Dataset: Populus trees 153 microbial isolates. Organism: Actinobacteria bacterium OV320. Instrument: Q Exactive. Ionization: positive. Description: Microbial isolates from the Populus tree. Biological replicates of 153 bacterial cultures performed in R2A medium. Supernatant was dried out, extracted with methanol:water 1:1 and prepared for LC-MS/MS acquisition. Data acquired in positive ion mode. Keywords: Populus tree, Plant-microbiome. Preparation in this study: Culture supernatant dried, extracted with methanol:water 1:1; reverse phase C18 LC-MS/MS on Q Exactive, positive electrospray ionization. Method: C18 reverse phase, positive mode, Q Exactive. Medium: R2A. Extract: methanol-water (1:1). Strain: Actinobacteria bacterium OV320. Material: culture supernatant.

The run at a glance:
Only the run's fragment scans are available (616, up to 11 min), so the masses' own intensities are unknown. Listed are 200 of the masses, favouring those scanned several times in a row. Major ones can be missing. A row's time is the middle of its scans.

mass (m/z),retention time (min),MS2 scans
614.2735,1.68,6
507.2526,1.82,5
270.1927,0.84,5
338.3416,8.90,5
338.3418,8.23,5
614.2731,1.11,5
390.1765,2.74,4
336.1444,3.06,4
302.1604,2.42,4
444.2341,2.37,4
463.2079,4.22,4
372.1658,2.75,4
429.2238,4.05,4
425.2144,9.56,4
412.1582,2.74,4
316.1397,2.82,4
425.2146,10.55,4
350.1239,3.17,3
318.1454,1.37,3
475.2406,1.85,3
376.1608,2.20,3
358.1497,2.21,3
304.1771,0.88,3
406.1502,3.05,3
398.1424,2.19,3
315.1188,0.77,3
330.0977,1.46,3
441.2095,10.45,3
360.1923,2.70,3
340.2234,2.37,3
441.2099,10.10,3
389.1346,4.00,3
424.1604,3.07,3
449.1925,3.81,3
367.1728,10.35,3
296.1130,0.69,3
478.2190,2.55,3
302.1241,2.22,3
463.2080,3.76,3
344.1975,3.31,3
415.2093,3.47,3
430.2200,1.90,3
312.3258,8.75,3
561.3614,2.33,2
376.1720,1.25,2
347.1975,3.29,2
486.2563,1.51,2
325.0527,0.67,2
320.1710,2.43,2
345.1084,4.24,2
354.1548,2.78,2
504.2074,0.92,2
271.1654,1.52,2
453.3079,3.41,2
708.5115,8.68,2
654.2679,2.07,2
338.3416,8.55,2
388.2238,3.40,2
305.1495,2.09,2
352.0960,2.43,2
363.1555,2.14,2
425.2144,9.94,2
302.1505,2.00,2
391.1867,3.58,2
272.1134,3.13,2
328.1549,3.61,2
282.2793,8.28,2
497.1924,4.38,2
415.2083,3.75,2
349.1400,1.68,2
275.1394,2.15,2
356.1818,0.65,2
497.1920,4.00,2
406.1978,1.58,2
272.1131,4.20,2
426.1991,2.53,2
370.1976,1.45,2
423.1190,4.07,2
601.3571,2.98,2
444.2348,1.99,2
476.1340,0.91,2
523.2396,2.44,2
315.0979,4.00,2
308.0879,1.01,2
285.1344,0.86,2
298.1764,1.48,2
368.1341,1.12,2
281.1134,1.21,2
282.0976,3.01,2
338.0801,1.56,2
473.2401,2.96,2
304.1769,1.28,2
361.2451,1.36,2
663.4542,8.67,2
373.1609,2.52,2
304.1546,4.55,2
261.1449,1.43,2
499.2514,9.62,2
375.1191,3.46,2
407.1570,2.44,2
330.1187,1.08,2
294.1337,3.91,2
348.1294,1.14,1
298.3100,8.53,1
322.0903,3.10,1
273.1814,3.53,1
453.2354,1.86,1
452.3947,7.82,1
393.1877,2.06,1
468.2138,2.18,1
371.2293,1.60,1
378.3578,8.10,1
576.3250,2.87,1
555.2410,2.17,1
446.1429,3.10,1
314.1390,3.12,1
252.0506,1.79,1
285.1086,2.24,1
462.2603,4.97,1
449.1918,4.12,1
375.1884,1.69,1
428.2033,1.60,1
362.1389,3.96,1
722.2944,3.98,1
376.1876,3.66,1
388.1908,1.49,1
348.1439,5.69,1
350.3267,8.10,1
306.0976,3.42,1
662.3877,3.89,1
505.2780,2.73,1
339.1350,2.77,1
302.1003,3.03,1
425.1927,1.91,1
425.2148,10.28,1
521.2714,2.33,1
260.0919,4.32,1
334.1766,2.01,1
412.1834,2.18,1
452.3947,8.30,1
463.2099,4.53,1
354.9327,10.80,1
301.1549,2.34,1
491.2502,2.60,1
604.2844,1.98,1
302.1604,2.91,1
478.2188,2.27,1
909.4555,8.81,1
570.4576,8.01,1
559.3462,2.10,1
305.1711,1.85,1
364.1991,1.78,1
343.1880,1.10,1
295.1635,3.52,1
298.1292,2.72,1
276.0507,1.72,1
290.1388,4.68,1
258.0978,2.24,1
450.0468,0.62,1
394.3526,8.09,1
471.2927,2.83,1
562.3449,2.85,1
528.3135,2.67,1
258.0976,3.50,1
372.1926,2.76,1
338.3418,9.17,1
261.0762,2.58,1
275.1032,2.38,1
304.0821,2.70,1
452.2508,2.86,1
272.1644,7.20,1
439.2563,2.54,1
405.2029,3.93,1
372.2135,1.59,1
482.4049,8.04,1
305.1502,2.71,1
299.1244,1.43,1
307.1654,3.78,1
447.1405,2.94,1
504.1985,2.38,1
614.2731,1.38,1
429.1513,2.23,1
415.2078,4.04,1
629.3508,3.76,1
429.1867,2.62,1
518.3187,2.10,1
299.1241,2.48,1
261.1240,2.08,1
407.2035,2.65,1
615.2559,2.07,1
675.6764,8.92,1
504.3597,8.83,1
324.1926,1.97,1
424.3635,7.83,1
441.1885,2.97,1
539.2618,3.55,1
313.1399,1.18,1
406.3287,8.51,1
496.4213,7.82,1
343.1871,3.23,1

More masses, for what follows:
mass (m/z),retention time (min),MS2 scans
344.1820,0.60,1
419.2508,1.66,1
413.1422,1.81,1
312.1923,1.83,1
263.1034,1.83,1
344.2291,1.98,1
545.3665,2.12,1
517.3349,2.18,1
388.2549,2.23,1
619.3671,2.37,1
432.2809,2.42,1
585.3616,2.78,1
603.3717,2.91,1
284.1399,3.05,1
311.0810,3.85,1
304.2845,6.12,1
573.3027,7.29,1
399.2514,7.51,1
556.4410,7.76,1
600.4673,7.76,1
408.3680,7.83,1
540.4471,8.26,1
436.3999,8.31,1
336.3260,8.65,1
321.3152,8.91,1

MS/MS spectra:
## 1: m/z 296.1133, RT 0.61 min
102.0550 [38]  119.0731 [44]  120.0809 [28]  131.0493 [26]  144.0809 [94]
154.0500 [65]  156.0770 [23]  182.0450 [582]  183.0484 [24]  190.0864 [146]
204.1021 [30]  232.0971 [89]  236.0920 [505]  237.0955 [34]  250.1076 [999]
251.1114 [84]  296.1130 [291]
[M+H]+ of C14H17NO6; best candidate, uncertain: 2-[[(1R)-1-carboxy-2-phenylethyl]amino]pentanedioic acid, O=C(O)CCC(NC(Cc1ccccc1)C(=O)O)C(=O)O. Likely class: Carboxylic acids and derivatives.
Ranked candidates for C14H17NO6 [M+H]+:
  2-[[(1R)-1-carboxy-2-phenylethyl]amino]pentanedioic acid, O=C(O)CCC(NC(Cc1ccccc1)C(=O)O)C(=O)O 56%
  2-[(1-carboxy-3-phenylpropyl)amino]butanedioic acid, O=C(O)CC(NC(CCc1ccccc1)C(=O)O)C(=O)O 4%
  other 40%
Annotated peaks:
  296.1130: precursor
  250.1076: C13H16NO4+
  236.0920: C12H14NO4+
  232.0971: C13H14NO3+
  190.0864: C11H12NO2+
  182.0450: C8H8NO4+
  154.0500: C7H8NO3+
  144.0809: C10H10N+

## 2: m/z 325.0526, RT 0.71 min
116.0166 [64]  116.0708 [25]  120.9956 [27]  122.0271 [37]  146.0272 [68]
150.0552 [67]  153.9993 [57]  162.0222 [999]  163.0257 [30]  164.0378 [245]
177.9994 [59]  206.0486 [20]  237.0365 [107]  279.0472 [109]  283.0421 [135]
[M+H]+ of N,N'-Diacetyl-L-cystine (C10H16N2O6S2); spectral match. CC(=O)NC(CSSCC(NC(C)=O)C(=O)O)C(=O)O. Belongs to Organic acids and derivatives / Carboxylic acids and derivatives.
Annotated peaks:
  283.0421: C8H15N2O5S2+
  279.0472: C9H15N2O4S2+
  237.0365: C7H13N2O3S2+
  206.0486: C7H12NO4S+
  177.9994: C5H8NO2S2+
  164.0378: C5H10NO3S+ (piece *SCC(NC(C)=O)C(=O)O)
  162.0222: C5H8NO3S+ (piece *SCC(NC(C)=O)C(=O)O)
  153.9993: C3H8NO2S2+
  146.0272: C5H8NO2S+
  122.0271: C3H8NO2S+
  120.9956: C3H5O3S+
  116.0166: C4H6NOS+

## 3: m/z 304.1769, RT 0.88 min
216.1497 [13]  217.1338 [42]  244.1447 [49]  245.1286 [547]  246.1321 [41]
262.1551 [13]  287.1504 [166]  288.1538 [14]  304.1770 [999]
[M+H]+ of C15H21N5O2; a weak lead is N=C(N)NCCCC1NC(=O)C(Cc2ccccc2)NC1=O or something close to it. Likely class: Carboxylic acids and derivatives.
Annotated peaks:
  304.1770: precursor
  287.1504: C15H19N4O2+
  245.1286: C14H17N2O2+
  244.1447: C14H18N3O+
  217.1338: C13H17N2O+

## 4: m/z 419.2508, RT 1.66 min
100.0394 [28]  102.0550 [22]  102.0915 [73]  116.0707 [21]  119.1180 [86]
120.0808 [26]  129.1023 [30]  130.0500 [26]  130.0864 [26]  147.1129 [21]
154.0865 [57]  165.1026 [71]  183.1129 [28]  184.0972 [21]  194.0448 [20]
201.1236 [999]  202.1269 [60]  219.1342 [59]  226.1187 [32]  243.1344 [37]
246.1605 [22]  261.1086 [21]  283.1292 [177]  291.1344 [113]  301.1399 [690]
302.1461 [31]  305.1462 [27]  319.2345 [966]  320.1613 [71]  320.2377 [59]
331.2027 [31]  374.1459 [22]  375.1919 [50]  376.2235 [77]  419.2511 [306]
[M+H]+ of C18H34N4O7; best candidate, uncertain: bisucaberin B, NCCCCCN(O)C(=O)CCC(=O)NCCCCCN(O)C(=O)CCC(=O)O. Likely class: Fatty Acyls.
Ranked candidates for C18H34N4O7 [M+H]+:
  bisucaberin B, NCCCCCN(O)C(=O)CCC(=O)NCCCCCN(O)C(=O)CCC(=O)O 59%
  other 41%
Annotated peaks:
  419.2511: precursor
  320.1613: C16H22N3O4+
  319.2345: C14H31N4O4+
  301.1399: C13H21N2O6+
  291.1344: C15H19N2O4+
  219.1342: C9H19N2O4+
  201.1236: C9H17N2O3+
  165.1026: C9H13N2O+
  154.0865: C8H12NO2+
  119.1180: C5H15N2O+
  102.0915: C5H12NO+

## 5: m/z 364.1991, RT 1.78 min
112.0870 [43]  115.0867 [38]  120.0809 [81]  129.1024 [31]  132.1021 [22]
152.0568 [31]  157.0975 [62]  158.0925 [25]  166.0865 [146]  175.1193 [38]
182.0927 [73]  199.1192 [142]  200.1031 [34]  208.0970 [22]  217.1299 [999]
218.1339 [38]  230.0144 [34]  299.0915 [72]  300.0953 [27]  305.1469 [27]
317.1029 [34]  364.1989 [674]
[M+H]+ of C17H25N5O4; a weak lead is CC(=O)NC(CCCN=C(N)N)C(=O)NC(Cc1ccccc1)C(=O)O or something close to it. Likely class: Polypeptides.
Ranked candidates for C17H25N5O4 [M+H]+:
  CC(=O)NC(CCCN=C(N)N)C(=O)NC(Cc1ccccc1)C(=O)O 41%
  other 59%
Annotated peaks:
  364.1989: precursor
  217.1299: C8H17N4O3+
  199.1192: C8H15N4O2+
  182.0927: C8H12N3O2+
  166.0865: C9H12NO2+
  157.0975: C7H13N2O2+
  120.0809: C8H10N+
  112.0870: C5H10N3+

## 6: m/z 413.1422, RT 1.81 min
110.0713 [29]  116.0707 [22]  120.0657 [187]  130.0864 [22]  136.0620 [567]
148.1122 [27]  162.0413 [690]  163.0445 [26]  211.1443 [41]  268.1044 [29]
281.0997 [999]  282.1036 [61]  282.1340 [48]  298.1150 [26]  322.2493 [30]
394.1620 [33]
Formula C15H20N6O8, ion [M+H]+. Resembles N6-Threonylcarbamoyladenosine (CC(O)C(NC(=O)Nc1ncnc2c1ncn2C1OC(CO)C(O)C1O)C(=O)O) but not peak for peak; possibly an isomer. (Nucleosides, nucleotides, and analogues / Purine nucleosides).
Annotated peaks:
  281.0997: C10H13N6O4+
  162.0413: C6H4N5O+
  136.0620: C5H6N5+
  120.0657: C4H10NO3+

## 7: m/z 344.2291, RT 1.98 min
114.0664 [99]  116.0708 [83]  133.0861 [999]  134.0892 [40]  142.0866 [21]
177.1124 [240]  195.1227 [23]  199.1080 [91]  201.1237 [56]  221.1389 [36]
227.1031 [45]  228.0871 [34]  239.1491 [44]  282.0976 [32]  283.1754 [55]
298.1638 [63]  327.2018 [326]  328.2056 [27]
Likely heptaethylene glycol, OCCOCCOCCOCCOCCOCCOCCO (C14H30O8, [M+NH4]+). Likely class: Organooxygen compounds.
Ranked candidates for C14H30O8 [M+NH4]+:
  heptaethylene glycol, OCCOCCOCCOCCOCCOCCOCCO 79%
  other 21%
Annotated peaks:
  327.2018: C14H31O8+
  283.1754: C12H27O7+ (piece *OCCOCCOCCOCCOCCOCCO)
  239.1491: C10H23O6+ (piece *OCCOCCOCCOCCOCCO)
  177.1124: C8H17O4+ (piece *CCOCCOCCOCCO)
  133.0861: C6H13O3+ (piece *CCOCCOCCO)

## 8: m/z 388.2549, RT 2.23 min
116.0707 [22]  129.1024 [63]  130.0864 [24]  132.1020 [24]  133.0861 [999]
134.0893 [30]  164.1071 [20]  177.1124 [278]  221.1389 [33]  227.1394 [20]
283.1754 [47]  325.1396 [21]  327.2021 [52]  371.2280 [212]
Likely Octaethylene glycol, OCCOCCOCCOCCOCCOCCOCCOCCO (C16H34O9, [M+NH4]+). Likely class: Organooxygen compounds.
Ranked candidates for C16H34O9 [M+NH4]+:
  Octaethylene glycol, OCCOCCOCCOCCOCCOCCOCCOCCO 90%
  other 10%
Annotated peaks:
  371.2280: C16H35O9+
  327.2021: C14H31O8+ (piece *OCCOCCOCCOCCOCCOCCOCCO)
  283.1754: C12H27O7+ (piece *OCCOCCOCCOCCOCCOCCO)
  177.1124: C8H17O4+ (piece *CCOCCOCCOCCO)
  133.0861: C6H13O3+ (piece *CCOCCOCCO)

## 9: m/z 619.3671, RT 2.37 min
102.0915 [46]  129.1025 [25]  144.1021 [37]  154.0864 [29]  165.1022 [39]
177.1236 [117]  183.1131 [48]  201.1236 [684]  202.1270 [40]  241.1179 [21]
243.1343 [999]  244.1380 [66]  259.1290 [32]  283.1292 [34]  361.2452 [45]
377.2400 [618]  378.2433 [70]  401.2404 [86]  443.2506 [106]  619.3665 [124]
[M+H]+ of C27H50N6O10; a weak lead is CC(=O)N(O)CCCCCNC(=O)CCC(=O)N(O)CCCCCN(O)C(=O)CCC(=O)NCCCCCN(O)C(C)=O or something close to it. Likely class: Fatty Acyls.
Annotated peaks:
  619.3665: precursor
  443.2506: C20H35N4O7+
  377.2400: C16H33N4O6+
  361.2452: C16H33N4O5+
  201.1236: C9H17N2O3+
  183.1131: C9H15N2O2+
  177.1236: C7H17N2O3+
  102.0915: C5H12NO+

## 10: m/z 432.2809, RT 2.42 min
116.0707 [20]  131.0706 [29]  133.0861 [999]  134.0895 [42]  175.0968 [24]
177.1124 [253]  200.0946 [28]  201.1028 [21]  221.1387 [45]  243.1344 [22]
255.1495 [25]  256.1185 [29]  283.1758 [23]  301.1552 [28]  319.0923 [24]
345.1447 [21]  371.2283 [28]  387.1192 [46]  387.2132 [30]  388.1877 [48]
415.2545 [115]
Likely Nonaethylene glycol, OCCOCCOCCOCCOCCOCCOCCOCCOCCO (C18H38O10, [M+NH4]+). Likely class: Organooxygen compounds.
Ranked candidates for C18H38O10 [M+NH4]+:
  Nonaethylene glycol, OCCOCCOCCOCCOCCOCCOCCOCCOCCO 89%
  other 11%
Annotated peaks:
  415.2545: C18H39O10+
  221.1387: C10H21O5+ (piece *CCOCCOCCOCCOCCO)
  177.1124: C8H17O4+ (piece *CCOCCOCCOCCO)
  133.0861: C6H13O3+ (piece *CCOCCOCCO)

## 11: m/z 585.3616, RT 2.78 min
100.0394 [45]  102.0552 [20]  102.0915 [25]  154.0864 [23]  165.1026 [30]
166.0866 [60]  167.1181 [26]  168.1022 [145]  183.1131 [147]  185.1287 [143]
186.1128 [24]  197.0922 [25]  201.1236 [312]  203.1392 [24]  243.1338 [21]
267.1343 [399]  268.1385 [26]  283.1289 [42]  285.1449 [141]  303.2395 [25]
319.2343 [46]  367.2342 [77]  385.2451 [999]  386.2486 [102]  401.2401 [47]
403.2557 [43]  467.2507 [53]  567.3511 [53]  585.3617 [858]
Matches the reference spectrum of dehydroxynocardamine. Formula C27H48N6O8, ion [M+H]+, structure O=C1CCC(=O)NCCCCCN(O)C(=O)CCC(=O)NCCCCCN(O)C(=O)CCC(=O)NCCCCCN1. Regioisomers cannot be ruled out by MS2. Class: Macrolactams.
Annotated peaks:
  585.3617: precursor
  467.2507: C22H35N4O7+
  403.2557: C18H35N4O6+
  401.2401: C18H33N4O6+
  385.2451: C18H33N4O5+
  319.2343: C14H31N4O4+
  303.2395: C14H31N4O3+
  203.1392: C9H19N2O3+
  201.1236: C9H17N2O3+
  186.1128: C9H16NO3+
  185.1287: C9H17N2O2+
  183.1131: C9H15N2O2+
  168.1022: C9H14NO2+
  167.1181: C9H15N2O+
  166.0866: C9H12NO2+
  165.1026: C9H13N2O+
  154.0864: C8H12NO2+
  102.0915: C5H12NO+
  100.0394: C4H6NO2+

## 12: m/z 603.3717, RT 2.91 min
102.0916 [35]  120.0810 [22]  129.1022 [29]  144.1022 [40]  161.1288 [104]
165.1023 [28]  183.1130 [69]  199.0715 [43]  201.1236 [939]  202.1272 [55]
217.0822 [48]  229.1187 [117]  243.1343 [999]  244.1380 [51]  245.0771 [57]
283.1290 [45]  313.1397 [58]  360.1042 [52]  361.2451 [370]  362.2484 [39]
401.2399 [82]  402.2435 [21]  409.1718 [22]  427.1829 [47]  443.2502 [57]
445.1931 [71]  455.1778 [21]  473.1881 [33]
Likely CC(=O)NCCCCCN(O)C(=O)CCC(=O)NCCCCCN(O)C(=O)CCC(=O)NCCCCCN(O)C(C)=O or a close isomer (C27H50N6O9, [M+H]+). Likely class: Fatty Acyls.
Ranked candidates for C27H50N6O9 [M+H]+:
  CC(=O)NCCCCCN(O)C(=O)CCC(=O)NCCCCCN(O)C(=O)CCC(=O)NCCCCCN(O)C(C)=O 18%
  other 82%
Annotated peaks:
  445.1931: C18H29N4O9+
  443.2502: C20H35N4O7+
  401.2399: C18H33N4O6+
  361.2451: C16H33N4O5+
  360.1042: C13H18N3O9+
  201.1236: C9H17N2O3+
  199.0715: C8H11N2O4+
  183.1130: C9H15N2O2+
  161.1288: C7H17N2O2+

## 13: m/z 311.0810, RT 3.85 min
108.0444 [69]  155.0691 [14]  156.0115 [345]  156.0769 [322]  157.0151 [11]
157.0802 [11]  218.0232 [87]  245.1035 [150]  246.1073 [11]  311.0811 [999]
Putatively Sulfadimethoxine (C12H14N4O4S, [M+H]+): c1(N)ccc(S(=O)(=O)Nc2cc(OC)nc(OC)n2)cc1 Stereochemistry is not determined. Compound class: Benzenoids / Benzene and substituted derivatives.
Annotated peaks:
  311.0811: precursor
  245.1035: C12H13N4O2+
  218.0232: C6H8N3O4S+ (piece *S(=O)(=O)Nc1cc(OC)nc(OC)n1)
  156.0769: C6H10N3O2+ (piece *Nc1cc(OC)nc(OC)n1)
  156.0115: C6H6NO2S+ (piece *S(=O)(=O)c1ccc(N)cc1)
  108.0444: C6H6NO+

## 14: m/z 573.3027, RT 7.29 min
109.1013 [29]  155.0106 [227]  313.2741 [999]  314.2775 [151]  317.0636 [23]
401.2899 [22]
Likely the lipid LPI 16:0 (C25H49O12P, [M+H]+).
Annotated peaks:
  313.2741: C19H37O3+
  155.0106: C3H8O5P+

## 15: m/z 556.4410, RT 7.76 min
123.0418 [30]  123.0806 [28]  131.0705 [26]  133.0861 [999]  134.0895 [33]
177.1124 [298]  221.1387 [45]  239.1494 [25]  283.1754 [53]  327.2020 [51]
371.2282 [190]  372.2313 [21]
[M+NH4]+ of C28H58O9; a weak lead is Octaethylene glycol monododecyl ether, CCCCCCCCCCCCOCCOCCOCCOCCOCCOCCOCCOCCO or something close to it. Likely class: Organooxygen compounds.
Annotated peaks:
  371.2282: C16H35O9+
  327.2020: C14H31O8+
  283.1754: C12H27O7+
  221.1387: C10H21O5+
  177.1124: C8H17O4+
  133.0861: C6H13O3+

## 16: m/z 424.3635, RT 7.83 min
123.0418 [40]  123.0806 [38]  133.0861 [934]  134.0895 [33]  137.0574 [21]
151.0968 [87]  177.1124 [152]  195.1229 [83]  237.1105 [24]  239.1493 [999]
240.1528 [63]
Likely Laureth-5, CCCCCCCCCCCCOCCOCCOCCOCCOCCO or a close isomer (C22H46O6, [M+NH4]+). Likely class: Organooxygen compounds.
Ranked candidates for C22H46O6 [M+NH4]+:
  Laureth-5, CCCCCCCCCCCCOCCOCCOCCOCCOCCO 44%
  CCCCCCCCCCC(C)OCCOCCOCCOCCOCCO 17%
  CCCCCCCCCC(CC)OCCOCCOCCOCCOCCO 4%
  CCCCCCCC(CCCC)OCCOCCOCCOCCOCCO 3%
  other 32%
Annotated peaks:
  239.1493: C10H23O6+
  195.1229: C8H19O5+
  151.0968: C6H15O4+

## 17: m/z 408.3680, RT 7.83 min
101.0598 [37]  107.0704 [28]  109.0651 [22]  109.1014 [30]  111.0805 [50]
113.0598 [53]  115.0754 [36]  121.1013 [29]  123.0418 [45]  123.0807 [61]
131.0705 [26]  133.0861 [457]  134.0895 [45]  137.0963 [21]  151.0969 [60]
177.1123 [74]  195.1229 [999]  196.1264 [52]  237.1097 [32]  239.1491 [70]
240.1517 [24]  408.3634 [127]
[M+NH4]+ of C22H46O5; a weak lead is 2-[2-[2-(2-tetradecoxyethoxy)ethoxy]ethoxy]ethanol, CCCCCCCCCCCCCCOCCOCCOCCOCCO or something close to it. Likely class: Organooxygen compounds.
Annotated peaks:
  195.1229: C8H19O5+
  151.0969: C6H15O4+
  123.0807: C8H11O+
  113.0598: C6H9O2+
  111.0805: C7H11O+

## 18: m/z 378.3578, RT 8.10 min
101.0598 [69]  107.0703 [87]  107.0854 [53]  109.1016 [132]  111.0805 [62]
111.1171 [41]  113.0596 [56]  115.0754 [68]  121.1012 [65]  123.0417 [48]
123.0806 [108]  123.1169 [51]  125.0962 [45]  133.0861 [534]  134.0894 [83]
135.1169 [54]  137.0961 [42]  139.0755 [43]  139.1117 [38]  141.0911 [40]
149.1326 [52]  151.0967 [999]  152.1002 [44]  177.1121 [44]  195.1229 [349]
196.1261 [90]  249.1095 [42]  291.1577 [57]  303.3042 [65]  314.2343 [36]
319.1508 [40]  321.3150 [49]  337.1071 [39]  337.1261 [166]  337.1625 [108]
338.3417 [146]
[M+NH4]+ of C21H44O4; a weak lead is 2-[2-(2-pentadecoxyethoxy)ethoxy]ethanol, CCCCCCCCCCCCCCCOCCOCCOCCO or something close to it.
Annotated peaks:
  151.0967: C6H15O4+
  149.1326: C11H17+
  141.0911: C8H13O2+
  137.0961: C9H13O+
  135.1169: C10H15+
  125.0962: C8H13O+
  123.1169: C9H15+
  123.0806: C8H11O+
  121.1012: C9H13+
  115.0754: C6H11O2+
  113.0596: C6H9O2+
  111.1171: C8H15+
  111.0805: C7H11O+
  109.1016: C8H13+
  107.0854: C8H11+
  107.0703: C4H11O3+
  101.0598: C5H9O2+

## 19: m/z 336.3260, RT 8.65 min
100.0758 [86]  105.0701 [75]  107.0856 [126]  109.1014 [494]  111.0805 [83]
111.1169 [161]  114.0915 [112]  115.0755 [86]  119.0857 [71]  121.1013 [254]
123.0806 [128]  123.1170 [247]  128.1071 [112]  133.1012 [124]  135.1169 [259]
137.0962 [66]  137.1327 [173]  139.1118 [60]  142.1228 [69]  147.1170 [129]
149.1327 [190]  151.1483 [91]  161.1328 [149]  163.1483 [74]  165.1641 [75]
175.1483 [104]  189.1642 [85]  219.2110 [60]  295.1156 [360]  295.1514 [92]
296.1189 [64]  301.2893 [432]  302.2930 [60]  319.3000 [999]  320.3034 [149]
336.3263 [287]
Tentatively the lipid FA 22:2 amide (C22H41NO, [M+H]+).
Annotated peaks:
  336.3263: precursor
  319.3000: C22H39O+
  301.2893: C22H37+
  219.2110: C16H27+
  175.1483: C13H19+
  165.1641: C12H21+
  163.1483: C12H19+
  161.1328: C12H17+
  151.1483: C11H19+
  149.1327: C11H17+
  147.1170: C11H15+
  142.1228: C8H16NO+
  139.1118: C9H15O+
  137.1327: C10H17+
  137.0962: C9H13O+
  135.1169: C10H15+
  133.1012: C10H13+
  128.1071: C7H14NO+
  123.1170: C9H15+
  123.0806: C8H11O+
  121.1013: C9H13+
  119.0857: C9H11+
  114.0915: C6H12NO+
  111.1169: C8H15+
  111.0805: C7H11O+
  109.1014: C8H13+
  107.0856: C8H11+
  105.0701: C8H9+
  100.0758: C5H10NO+

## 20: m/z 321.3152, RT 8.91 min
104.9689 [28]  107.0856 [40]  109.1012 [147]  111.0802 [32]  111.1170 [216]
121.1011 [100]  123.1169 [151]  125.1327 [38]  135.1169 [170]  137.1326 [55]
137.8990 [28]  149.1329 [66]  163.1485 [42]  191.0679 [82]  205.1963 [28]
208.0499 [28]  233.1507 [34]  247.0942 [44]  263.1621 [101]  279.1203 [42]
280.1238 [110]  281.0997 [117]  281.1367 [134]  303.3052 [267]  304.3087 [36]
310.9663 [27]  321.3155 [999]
Tentatively the lipid FA 22:1 (C22H42O2, [M+H-H2O]+).
Annotated peaks:
  321.3155: precursor
  303.3052: C22H39+
  205.1963: C15H25+
  163.1485: C12H19+
  149.1329: C11H17+
  137.1326: C10H17+
  135.1169: C10H15+
  125.1327: C9H17+
  123.1169: C9H15+
  121.1011: C9H13+
  111.1170: C8H15+
  111.0802: C7H11O+
  109.1012: C8H13+
  107.0856: C8H11+

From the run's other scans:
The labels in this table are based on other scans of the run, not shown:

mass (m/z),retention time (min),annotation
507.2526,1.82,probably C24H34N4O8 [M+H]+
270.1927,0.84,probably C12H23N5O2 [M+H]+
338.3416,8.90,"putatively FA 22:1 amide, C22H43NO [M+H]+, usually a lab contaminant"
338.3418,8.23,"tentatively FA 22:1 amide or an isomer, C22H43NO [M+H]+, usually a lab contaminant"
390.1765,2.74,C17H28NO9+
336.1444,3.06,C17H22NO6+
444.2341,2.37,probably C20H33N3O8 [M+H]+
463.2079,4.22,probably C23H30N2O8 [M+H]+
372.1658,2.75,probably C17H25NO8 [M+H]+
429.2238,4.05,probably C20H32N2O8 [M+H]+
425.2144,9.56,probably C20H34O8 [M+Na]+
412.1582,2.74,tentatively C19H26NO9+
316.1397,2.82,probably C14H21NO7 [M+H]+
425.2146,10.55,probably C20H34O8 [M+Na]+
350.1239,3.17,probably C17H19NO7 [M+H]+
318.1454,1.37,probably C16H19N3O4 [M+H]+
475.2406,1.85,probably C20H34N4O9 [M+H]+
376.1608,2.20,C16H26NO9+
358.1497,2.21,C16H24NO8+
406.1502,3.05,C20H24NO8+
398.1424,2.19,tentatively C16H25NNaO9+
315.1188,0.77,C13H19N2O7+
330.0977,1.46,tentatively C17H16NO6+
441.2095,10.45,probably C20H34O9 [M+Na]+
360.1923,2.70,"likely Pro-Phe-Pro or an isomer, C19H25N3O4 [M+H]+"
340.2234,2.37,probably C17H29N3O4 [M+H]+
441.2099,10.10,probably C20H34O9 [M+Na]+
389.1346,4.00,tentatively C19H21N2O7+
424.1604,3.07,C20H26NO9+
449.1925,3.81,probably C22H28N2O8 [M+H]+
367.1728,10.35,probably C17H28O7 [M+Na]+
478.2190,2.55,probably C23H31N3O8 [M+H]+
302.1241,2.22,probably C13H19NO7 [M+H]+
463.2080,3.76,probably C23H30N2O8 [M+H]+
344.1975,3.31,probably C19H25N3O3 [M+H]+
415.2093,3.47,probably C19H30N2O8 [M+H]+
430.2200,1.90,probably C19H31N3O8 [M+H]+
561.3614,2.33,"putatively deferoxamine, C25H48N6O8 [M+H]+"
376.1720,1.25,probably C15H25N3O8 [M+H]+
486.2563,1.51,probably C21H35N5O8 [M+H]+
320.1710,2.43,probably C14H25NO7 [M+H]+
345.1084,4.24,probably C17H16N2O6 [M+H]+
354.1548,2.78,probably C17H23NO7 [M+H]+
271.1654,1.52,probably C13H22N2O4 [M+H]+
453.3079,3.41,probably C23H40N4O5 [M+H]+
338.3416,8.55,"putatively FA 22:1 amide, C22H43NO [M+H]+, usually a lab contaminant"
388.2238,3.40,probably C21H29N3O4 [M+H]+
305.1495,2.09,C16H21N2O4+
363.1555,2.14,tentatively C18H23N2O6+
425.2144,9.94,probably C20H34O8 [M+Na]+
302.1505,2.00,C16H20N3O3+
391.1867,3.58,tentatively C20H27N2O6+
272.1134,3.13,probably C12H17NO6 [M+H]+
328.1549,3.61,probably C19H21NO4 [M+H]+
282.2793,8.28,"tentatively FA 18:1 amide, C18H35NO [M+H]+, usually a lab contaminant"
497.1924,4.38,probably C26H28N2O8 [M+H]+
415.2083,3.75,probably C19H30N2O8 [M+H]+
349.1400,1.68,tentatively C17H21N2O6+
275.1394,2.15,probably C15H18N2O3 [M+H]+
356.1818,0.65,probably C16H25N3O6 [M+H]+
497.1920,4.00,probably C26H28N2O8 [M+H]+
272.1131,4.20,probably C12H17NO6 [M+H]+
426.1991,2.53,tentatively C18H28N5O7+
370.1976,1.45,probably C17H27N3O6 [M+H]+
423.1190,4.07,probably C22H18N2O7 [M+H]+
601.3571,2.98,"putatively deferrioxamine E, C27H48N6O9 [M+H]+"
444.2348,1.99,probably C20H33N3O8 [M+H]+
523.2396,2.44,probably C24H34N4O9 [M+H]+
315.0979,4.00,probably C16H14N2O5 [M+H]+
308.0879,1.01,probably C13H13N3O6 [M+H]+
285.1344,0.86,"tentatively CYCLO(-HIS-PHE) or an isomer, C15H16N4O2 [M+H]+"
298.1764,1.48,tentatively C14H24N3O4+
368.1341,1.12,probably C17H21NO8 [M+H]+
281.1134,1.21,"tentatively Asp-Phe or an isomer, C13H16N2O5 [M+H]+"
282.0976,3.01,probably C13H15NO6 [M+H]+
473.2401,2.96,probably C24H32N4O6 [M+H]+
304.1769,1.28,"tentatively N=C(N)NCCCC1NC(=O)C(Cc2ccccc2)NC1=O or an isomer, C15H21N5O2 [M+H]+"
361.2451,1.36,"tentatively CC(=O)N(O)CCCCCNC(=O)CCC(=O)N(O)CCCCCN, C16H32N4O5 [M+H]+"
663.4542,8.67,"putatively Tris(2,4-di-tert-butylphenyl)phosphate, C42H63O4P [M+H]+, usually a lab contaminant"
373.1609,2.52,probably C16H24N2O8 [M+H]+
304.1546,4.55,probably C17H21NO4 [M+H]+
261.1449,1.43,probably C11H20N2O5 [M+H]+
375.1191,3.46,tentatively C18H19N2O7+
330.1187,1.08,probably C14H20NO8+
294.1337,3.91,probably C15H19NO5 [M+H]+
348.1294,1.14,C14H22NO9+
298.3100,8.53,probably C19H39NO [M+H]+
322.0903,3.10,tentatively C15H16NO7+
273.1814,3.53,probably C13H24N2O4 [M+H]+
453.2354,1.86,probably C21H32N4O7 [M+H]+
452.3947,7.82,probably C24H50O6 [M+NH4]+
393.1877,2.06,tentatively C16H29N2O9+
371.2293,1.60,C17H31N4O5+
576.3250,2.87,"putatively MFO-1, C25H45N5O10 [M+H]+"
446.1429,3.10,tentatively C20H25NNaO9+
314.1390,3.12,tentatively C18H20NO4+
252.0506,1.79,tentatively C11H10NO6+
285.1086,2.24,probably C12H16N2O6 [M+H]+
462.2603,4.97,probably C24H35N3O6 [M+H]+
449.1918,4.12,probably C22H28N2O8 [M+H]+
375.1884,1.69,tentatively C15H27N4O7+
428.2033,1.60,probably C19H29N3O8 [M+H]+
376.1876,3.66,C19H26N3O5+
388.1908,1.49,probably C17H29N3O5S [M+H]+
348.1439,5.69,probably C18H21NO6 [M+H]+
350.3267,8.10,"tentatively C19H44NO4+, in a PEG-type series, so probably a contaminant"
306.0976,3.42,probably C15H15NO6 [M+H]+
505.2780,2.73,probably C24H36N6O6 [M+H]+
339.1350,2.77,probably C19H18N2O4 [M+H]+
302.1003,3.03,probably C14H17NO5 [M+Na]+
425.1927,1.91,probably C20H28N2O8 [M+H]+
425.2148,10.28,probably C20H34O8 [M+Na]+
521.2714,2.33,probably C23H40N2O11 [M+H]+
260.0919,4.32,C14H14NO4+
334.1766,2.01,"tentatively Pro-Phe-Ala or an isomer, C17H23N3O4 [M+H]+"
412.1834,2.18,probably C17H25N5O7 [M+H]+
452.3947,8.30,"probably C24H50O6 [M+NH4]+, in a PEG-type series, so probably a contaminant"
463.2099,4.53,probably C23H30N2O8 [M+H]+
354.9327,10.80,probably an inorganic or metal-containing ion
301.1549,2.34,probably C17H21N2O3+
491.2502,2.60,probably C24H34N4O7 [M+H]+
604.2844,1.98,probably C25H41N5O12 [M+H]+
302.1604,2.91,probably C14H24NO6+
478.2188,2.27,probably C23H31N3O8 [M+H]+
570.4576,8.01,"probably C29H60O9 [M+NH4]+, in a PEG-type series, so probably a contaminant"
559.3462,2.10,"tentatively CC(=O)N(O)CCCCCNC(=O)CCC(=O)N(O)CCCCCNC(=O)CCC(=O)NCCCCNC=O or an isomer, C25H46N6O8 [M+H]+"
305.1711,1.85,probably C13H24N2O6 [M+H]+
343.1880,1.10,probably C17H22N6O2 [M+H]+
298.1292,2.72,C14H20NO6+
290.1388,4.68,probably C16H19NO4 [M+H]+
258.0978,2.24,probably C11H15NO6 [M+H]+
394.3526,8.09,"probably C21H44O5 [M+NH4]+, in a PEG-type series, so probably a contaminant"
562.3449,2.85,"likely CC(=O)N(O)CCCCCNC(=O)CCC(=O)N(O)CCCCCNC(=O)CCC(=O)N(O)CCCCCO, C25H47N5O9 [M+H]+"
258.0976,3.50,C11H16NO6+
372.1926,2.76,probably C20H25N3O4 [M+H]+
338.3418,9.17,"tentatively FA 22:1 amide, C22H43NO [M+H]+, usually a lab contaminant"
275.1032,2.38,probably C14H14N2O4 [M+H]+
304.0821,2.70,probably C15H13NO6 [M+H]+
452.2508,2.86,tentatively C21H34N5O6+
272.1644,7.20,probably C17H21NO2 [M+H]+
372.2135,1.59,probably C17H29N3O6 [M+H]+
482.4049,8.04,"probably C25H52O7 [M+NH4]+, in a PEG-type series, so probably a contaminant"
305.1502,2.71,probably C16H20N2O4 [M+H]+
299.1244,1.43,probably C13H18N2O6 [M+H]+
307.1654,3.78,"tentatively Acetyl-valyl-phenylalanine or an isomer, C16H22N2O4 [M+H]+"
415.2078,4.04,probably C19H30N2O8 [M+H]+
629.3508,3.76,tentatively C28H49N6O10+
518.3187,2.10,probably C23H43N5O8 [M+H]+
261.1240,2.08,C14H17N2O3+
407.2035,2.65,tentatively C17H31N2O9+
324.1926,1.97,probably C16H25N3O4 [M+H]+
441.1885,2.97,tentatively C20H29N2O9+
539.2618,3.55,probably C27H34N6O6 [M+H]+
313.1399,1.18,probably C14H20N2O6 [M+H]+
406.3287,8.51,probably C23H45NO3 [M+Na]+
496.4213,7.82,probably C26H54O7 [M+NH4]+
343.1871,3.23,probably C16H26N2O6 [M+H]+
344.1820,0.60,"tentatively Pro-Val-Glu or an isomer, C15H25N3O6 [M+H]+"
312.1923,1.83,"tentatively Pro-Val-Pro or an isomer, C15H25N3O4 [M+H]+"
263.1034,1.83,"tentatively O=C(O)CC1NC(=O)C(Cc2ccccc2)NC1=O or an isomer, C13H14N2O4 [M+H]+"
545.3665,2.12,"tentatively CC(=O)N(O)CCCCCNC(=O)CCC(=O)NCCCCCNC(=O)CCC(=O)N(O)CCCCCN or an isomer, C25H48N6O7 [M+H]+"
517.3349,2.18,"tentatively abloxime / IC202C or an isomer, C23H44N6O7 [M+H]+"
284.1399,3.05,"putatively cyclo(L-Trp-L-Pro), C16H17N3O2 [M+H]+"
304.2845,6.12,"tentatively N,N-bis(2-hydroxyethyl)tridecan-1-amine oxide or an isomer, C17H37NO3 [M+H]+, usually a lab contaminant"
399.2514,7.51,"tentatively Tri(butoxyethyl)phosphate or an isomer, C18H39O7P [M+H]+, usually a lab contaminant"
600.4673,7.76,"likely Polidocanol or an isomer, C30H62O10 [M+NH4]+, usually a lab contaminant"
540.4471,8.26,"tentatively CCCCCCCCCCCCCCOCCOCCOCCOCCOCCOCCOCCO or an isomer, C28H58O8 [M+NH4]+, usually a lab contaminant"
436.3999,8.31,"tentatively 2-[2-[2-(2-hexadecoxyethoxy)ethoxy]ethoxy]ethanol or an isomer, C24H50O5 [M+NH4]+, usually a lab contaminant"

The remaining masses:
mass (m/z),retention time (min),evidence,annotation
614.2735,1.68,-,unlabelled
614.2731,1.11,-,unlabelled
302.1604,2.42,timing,probably [M+H-H2O]+ of the molecule that gives 320.1710 (C14H25NO7)
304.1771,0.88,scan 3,"tentatively N=C(N)NCCCC1NC(=O)C(Cc2ccccc2)NC1=O or an isomer, C15H21N5O2 [M+H]+"
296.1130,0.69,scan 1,"tentatively 2-[[(1R)-1-carboxy-2-phenylethyl]amino]pentanedioic acid, C14H17NO6 [M+H]+"
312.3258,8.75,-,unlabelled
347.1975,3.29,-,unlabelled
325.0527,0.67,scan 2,"putatively N,N'-Diacetyl-L-cystine, C10H16N2O6S2 [M+H]+"
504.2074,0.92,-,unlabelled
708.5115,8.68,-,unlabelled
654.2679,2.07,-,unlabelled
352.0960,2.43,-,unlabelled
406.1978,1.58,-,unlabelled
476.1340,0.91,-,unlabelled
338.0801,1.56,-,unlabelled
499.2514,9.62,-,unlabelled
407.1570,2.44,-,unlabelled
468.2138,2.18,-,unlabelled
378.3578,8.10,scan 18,"tentatively 2-[2-(2-pentadecoxyethoxy)ethoxy]ethanol or an isomer, C21H44O4 [M+NH4]+, usually a lab contaminant"
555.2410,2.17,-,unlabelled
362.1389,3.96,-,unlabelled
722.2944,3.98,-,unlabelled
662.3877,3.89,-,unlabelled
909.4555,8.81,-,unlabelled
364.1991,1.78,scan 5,"tentatively CC(=O)NC(CCCN=C(N)N)C(=O)NC(Cc1ccccc1)C(=O)O or an isomer, C17H25N5O4 [M+H]+"
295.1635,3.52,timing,probably [M+Na]+ of the molecule that gives 273.1814 (C13H24N2O4)
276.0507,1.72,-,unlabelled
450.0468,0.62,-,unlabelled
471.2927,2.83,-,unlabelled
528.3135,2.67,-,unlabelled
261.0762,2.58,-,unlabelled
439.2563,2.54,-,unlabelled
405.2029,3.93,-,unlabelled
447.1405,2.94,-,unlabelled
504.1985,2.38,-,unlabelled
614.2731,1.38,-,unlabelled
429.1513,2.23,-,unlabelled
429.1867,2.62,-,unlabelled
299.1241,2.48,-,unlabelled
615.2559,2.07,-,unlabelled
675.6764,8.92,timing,"probably [2M+H]+ of the molecule that gives 338.3416 (putatively FA 22:1 amide), usually a lab contaminant"
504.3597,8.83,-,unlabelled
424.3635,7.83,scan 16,"likely Laureth-5 or an isomer, C22H46O6 [M+NH4]+, usually a lab contaminant"
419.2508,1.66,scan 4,"tentatively bisucaberin B, C18H34N4O7 [M+H]+"
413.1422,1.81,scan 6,"tentatively N6-Threonylcarbamoyladenosine or an isomer, C15H20N6O8 [M+H]+"
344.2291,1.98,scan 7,"likely heptaethylene glycol, C14H30O8 [M+NH4]+, usually a lab contaminant"
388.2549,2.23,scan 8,"likely Octaethylene glycol, C16H34O9 [M+NH4]+, usually a lab contaminant"
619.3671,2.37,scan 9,"tentatively CC(=O)N(O)CCCCCNC(=O)CCC(=O)N(O)CCCCCN(O)C(=O)CCC(=O)NCCCCCN(O)C(C)=O or an isomer, C27H50N6O10 [M+H]+"
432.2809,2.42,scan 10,"likely Nonaethylene glycol, C18H38O10 [M+NH4]+, usually a lab contaminant"
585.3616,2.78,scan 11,"putatively dehydroxynocardamine, C27H48N6O8 [M+H]+"
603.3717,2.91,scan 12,"likely CC(=O)NCCCCCN(O)C(=O)CCC(=O)NCCCCCN(O)C(=O)CCC(=O)NCCCCCN(O)C(C)=O or an isomer, C27H50N6O9 [M+H]+"
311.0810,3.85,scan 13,"putatively Sulfadimethoxine, C12H14N4O4S [M+H]+, often an added standard"
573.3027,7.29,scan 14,"likely LPI 16:0, C25H49O12P [M+H]+"
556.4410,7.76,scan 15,"tentatively Octaethylene glycol monododecyl ether or an isomer, C28H58O9 [M+NH4]+, usually a lab contaminant"
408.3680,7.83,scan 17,"tentatively 2-[2-[2-(2-tetradecoxyethoxy)ethoxy]ethoxy]ethanol or an isomer, C22H46O5 [M+NH4]+, usually a lab contaminant"
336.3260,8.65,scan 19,"tentatively FA 22:2 amide, C22H41NO [M+H]+, usually a lab contaminant"
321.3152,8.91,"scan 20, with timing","tentatively FA 22:1, C22H42O2 [M+H-H2O]+, though it may just be [M+H-NH3]+ of the molecule that gives 338.3416 (putatively FA 22:1 amide), usually a lab contaminant"

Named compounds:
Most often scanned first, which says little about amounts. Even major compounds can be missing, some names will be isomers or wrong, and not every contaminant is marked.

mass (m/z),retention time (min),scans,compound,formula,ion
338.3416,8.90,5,"putatively FA 22:1 amide, usually a lab contaminant",C22H43NO,[M+H]+
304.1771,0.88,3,tentatively N=C(N)NCCCC1NC(=O)C(Cc2ccccc2)NC1=O or an isomer,C15H21N5O2,[M+H]+
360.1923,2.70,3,likely Pro-Phe-Pro or an isomer,C19H25N3O4,[M+H]+
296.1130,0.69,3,tentatively 2-[[(1R)-1-carboxy-2-phenylethyl]amino]pentanedioic acid,C14H17NO6,[M+H]+
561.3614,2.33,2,putatively deferoxamine,C25H48N6O8,[M+H]+
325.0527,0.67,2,"putatively N,N'-Diacetyl-L-cystine",C10H16N2O6S2,[M+H]+
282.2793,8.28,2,"tentatively FA 18:1 amide, usually a lab contaminant",C18H35NO,[M+H]+
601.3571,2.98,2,putatively deferrioxamine E,C27H48N6O9,[M+H]+
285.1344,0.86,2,tentatively CYCLO(-HIS-PHE) or an isomer,C15H16N4O2,[M+H]+
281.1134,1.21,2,tentatively Asp-Phe or an isomer,C13H16N2O5,[M+H]+
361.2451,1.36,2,tentatively CC(=O)N(O)CCCCCNC(=O)CCC(=O)N(O)CCCCCN,C16H32N4O5,[M+H]+
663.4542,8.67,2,"putatively Tris(2,4-di-tert-butylphenyl)phosphate, usually a lab contaminant",C42H63O4P,[M+H]+
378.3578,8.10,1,"tentatively 2-[2-(2-pentadecoxyethoxy)ethoxy]ethanol or an isomer, usually a lab contaminant",C21H44O4,[M+NH4]+
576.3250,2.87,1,putatively MFO-1,C25H45N5O10,[M+H]+
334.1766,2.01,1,tentatively Pro-Phe-Ala or an isomer,C17H23N3O4,[M+H]+
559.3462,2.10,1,tentatively CC(=O)N(O)CCCCCNC(=O)CCC(=O)N(O)CCCCCNC(=O)CCC(=O)NCCCCNC=O or an isomer,C25H46N6O8,[M+H]+
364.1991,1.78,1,tentatively CC(=O)NC(CCCN=C(N)N)C(=O)NC(Cc1ccccc1)C(=O)O or an isomer,C17H25N5O4,[M+H]+
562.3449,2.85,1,likely CC(=O)N(O)CCCCCNC(=O)CCC(=O)N(O)CCCCCNC(=O)CCC(=O)N(O)CCCCCO,C25H47N5O9,[M+H]+
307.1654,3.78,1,tentatively Acetyl-valyl-phenylalanine or an isomer,C16H22N2O4,[M+H]+
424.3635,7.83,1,"likely Laureth-5 or an isomer, usually a lab contaminant",C22H46O6,[M+NH4]+
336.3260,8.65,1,"tentatively FA 22:2 amide, usually a lab contaminant",C22H41NO,[M+H]+
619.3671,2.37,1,tentatively CC(=O)N(O)CCCCCNC(=O)CCC(=O)N(O)CCCCCN(O)C(=O)CCC(=O)NCCCCCN(O)C(C)=O or an isomer,C27H50N6O10,[M+H]+
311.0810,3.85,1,"putatively Sulfadimethoxine, often an added standard",C12H14N4O4S,[M+H]+
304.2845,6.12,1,"tentatively N,N-bis(2-hydroxyethyl)tridecan-1-amine oxide or an isomer, usually a lab contaminant",C17H37NO3,[M+H]+
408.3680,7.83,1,"tentatively 2-[2-[2-(2-tetradecoxyethoxy)ethoxy]ethoxy]ethanol or an isomer, usually a lab contaminant",C22H46O5,[M+NH4]+
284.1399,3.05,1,putatively cyclo(L-Trp-L-Pro),C16H17N3O2,[M+H]+
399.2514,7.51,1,"tentatively Tri(butoxyethyl)phosphate or an isomer, usually a lab contaminant",C18H39O7P,[M+H]+
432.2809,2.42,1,"likely Nonaethylene glycol, usually a lab contaminant",C18H38O10,[M+NH4]+
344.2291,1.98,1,"likely heptaethylene glycol, usually a lab contaminant",C14H30O8,[M+NH4]+
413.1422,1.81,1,tentatively N6-Threonylcarbamoyladenosine or an isomer,C15H20N6O8,[M+H]+
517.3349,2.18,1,tentatively abloxime / IC202C or an isomer,C23H44N6O7,[M+H]+
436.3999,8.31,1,"tentatively 2-[2-[2-(2-hexadecoxyethoxy)ethoxy]ethoxy]ethanol or an isomer, usually a lab contaminant",C24H50O5,[M+NH4]+
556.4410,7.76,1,"tentatively Octaethylene glycol monododecyl ether or an isomer, usually a lab contaminant",C28H58O9,[M+NH4]+
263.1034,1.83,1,tentatively O=C(O)CC1NC(=O)C(Cc2ccccc2)NC1=O or an isomer,C13H14N2O4,[M+H]+
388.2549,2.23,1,"likely Octaethylene glycol, usually a lab contaminant",C16H34O9,[M+NH4]+
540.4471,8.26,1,"tentatively CCCCCCCCCCCCCCOCCOCCOCCOCCOCCOCCOCCO or an isomer, usually a lab contaminant",C28H58O8,[M+NH4]+
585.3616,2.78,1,putatively dehydroxynocardamine,C27H48N6O8,[M+H]+
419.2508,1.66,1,tentatively bisucaberin B,C18H34N4O7,[M+H]+
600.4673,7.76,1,"likely Polidocanol or an isomer, usually a lab contaminant",C30H62O10,[M+NH4]+
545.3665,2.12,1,tentatively CC(=O)N(O)CCCCCNC(=O)CCC(=O)NCCCCCNC(=O)CCC(=O)N(O)CCCCCN or an isomer,C25H48N6O7,[M+H]+
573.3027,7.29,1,likely LPI 16:0,C25H49O12P,[M+H]+
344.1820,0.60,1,tentatively Pro-Val-Glu or an isomer,C15H25N3O6,[M+H]+
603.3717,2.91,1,likely CC(=O)NCCCCCN(O)C(=O)CCC(=O)NCCCCCN(O)C(=O)CCC(=O)NCCCCCN(O)C(C)=O or an isomer,C27H50N6O9,[M+H]+
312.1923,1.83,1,tentatively Pro-Val-Pro or an isomer,C15H25N3O4,[M+H]+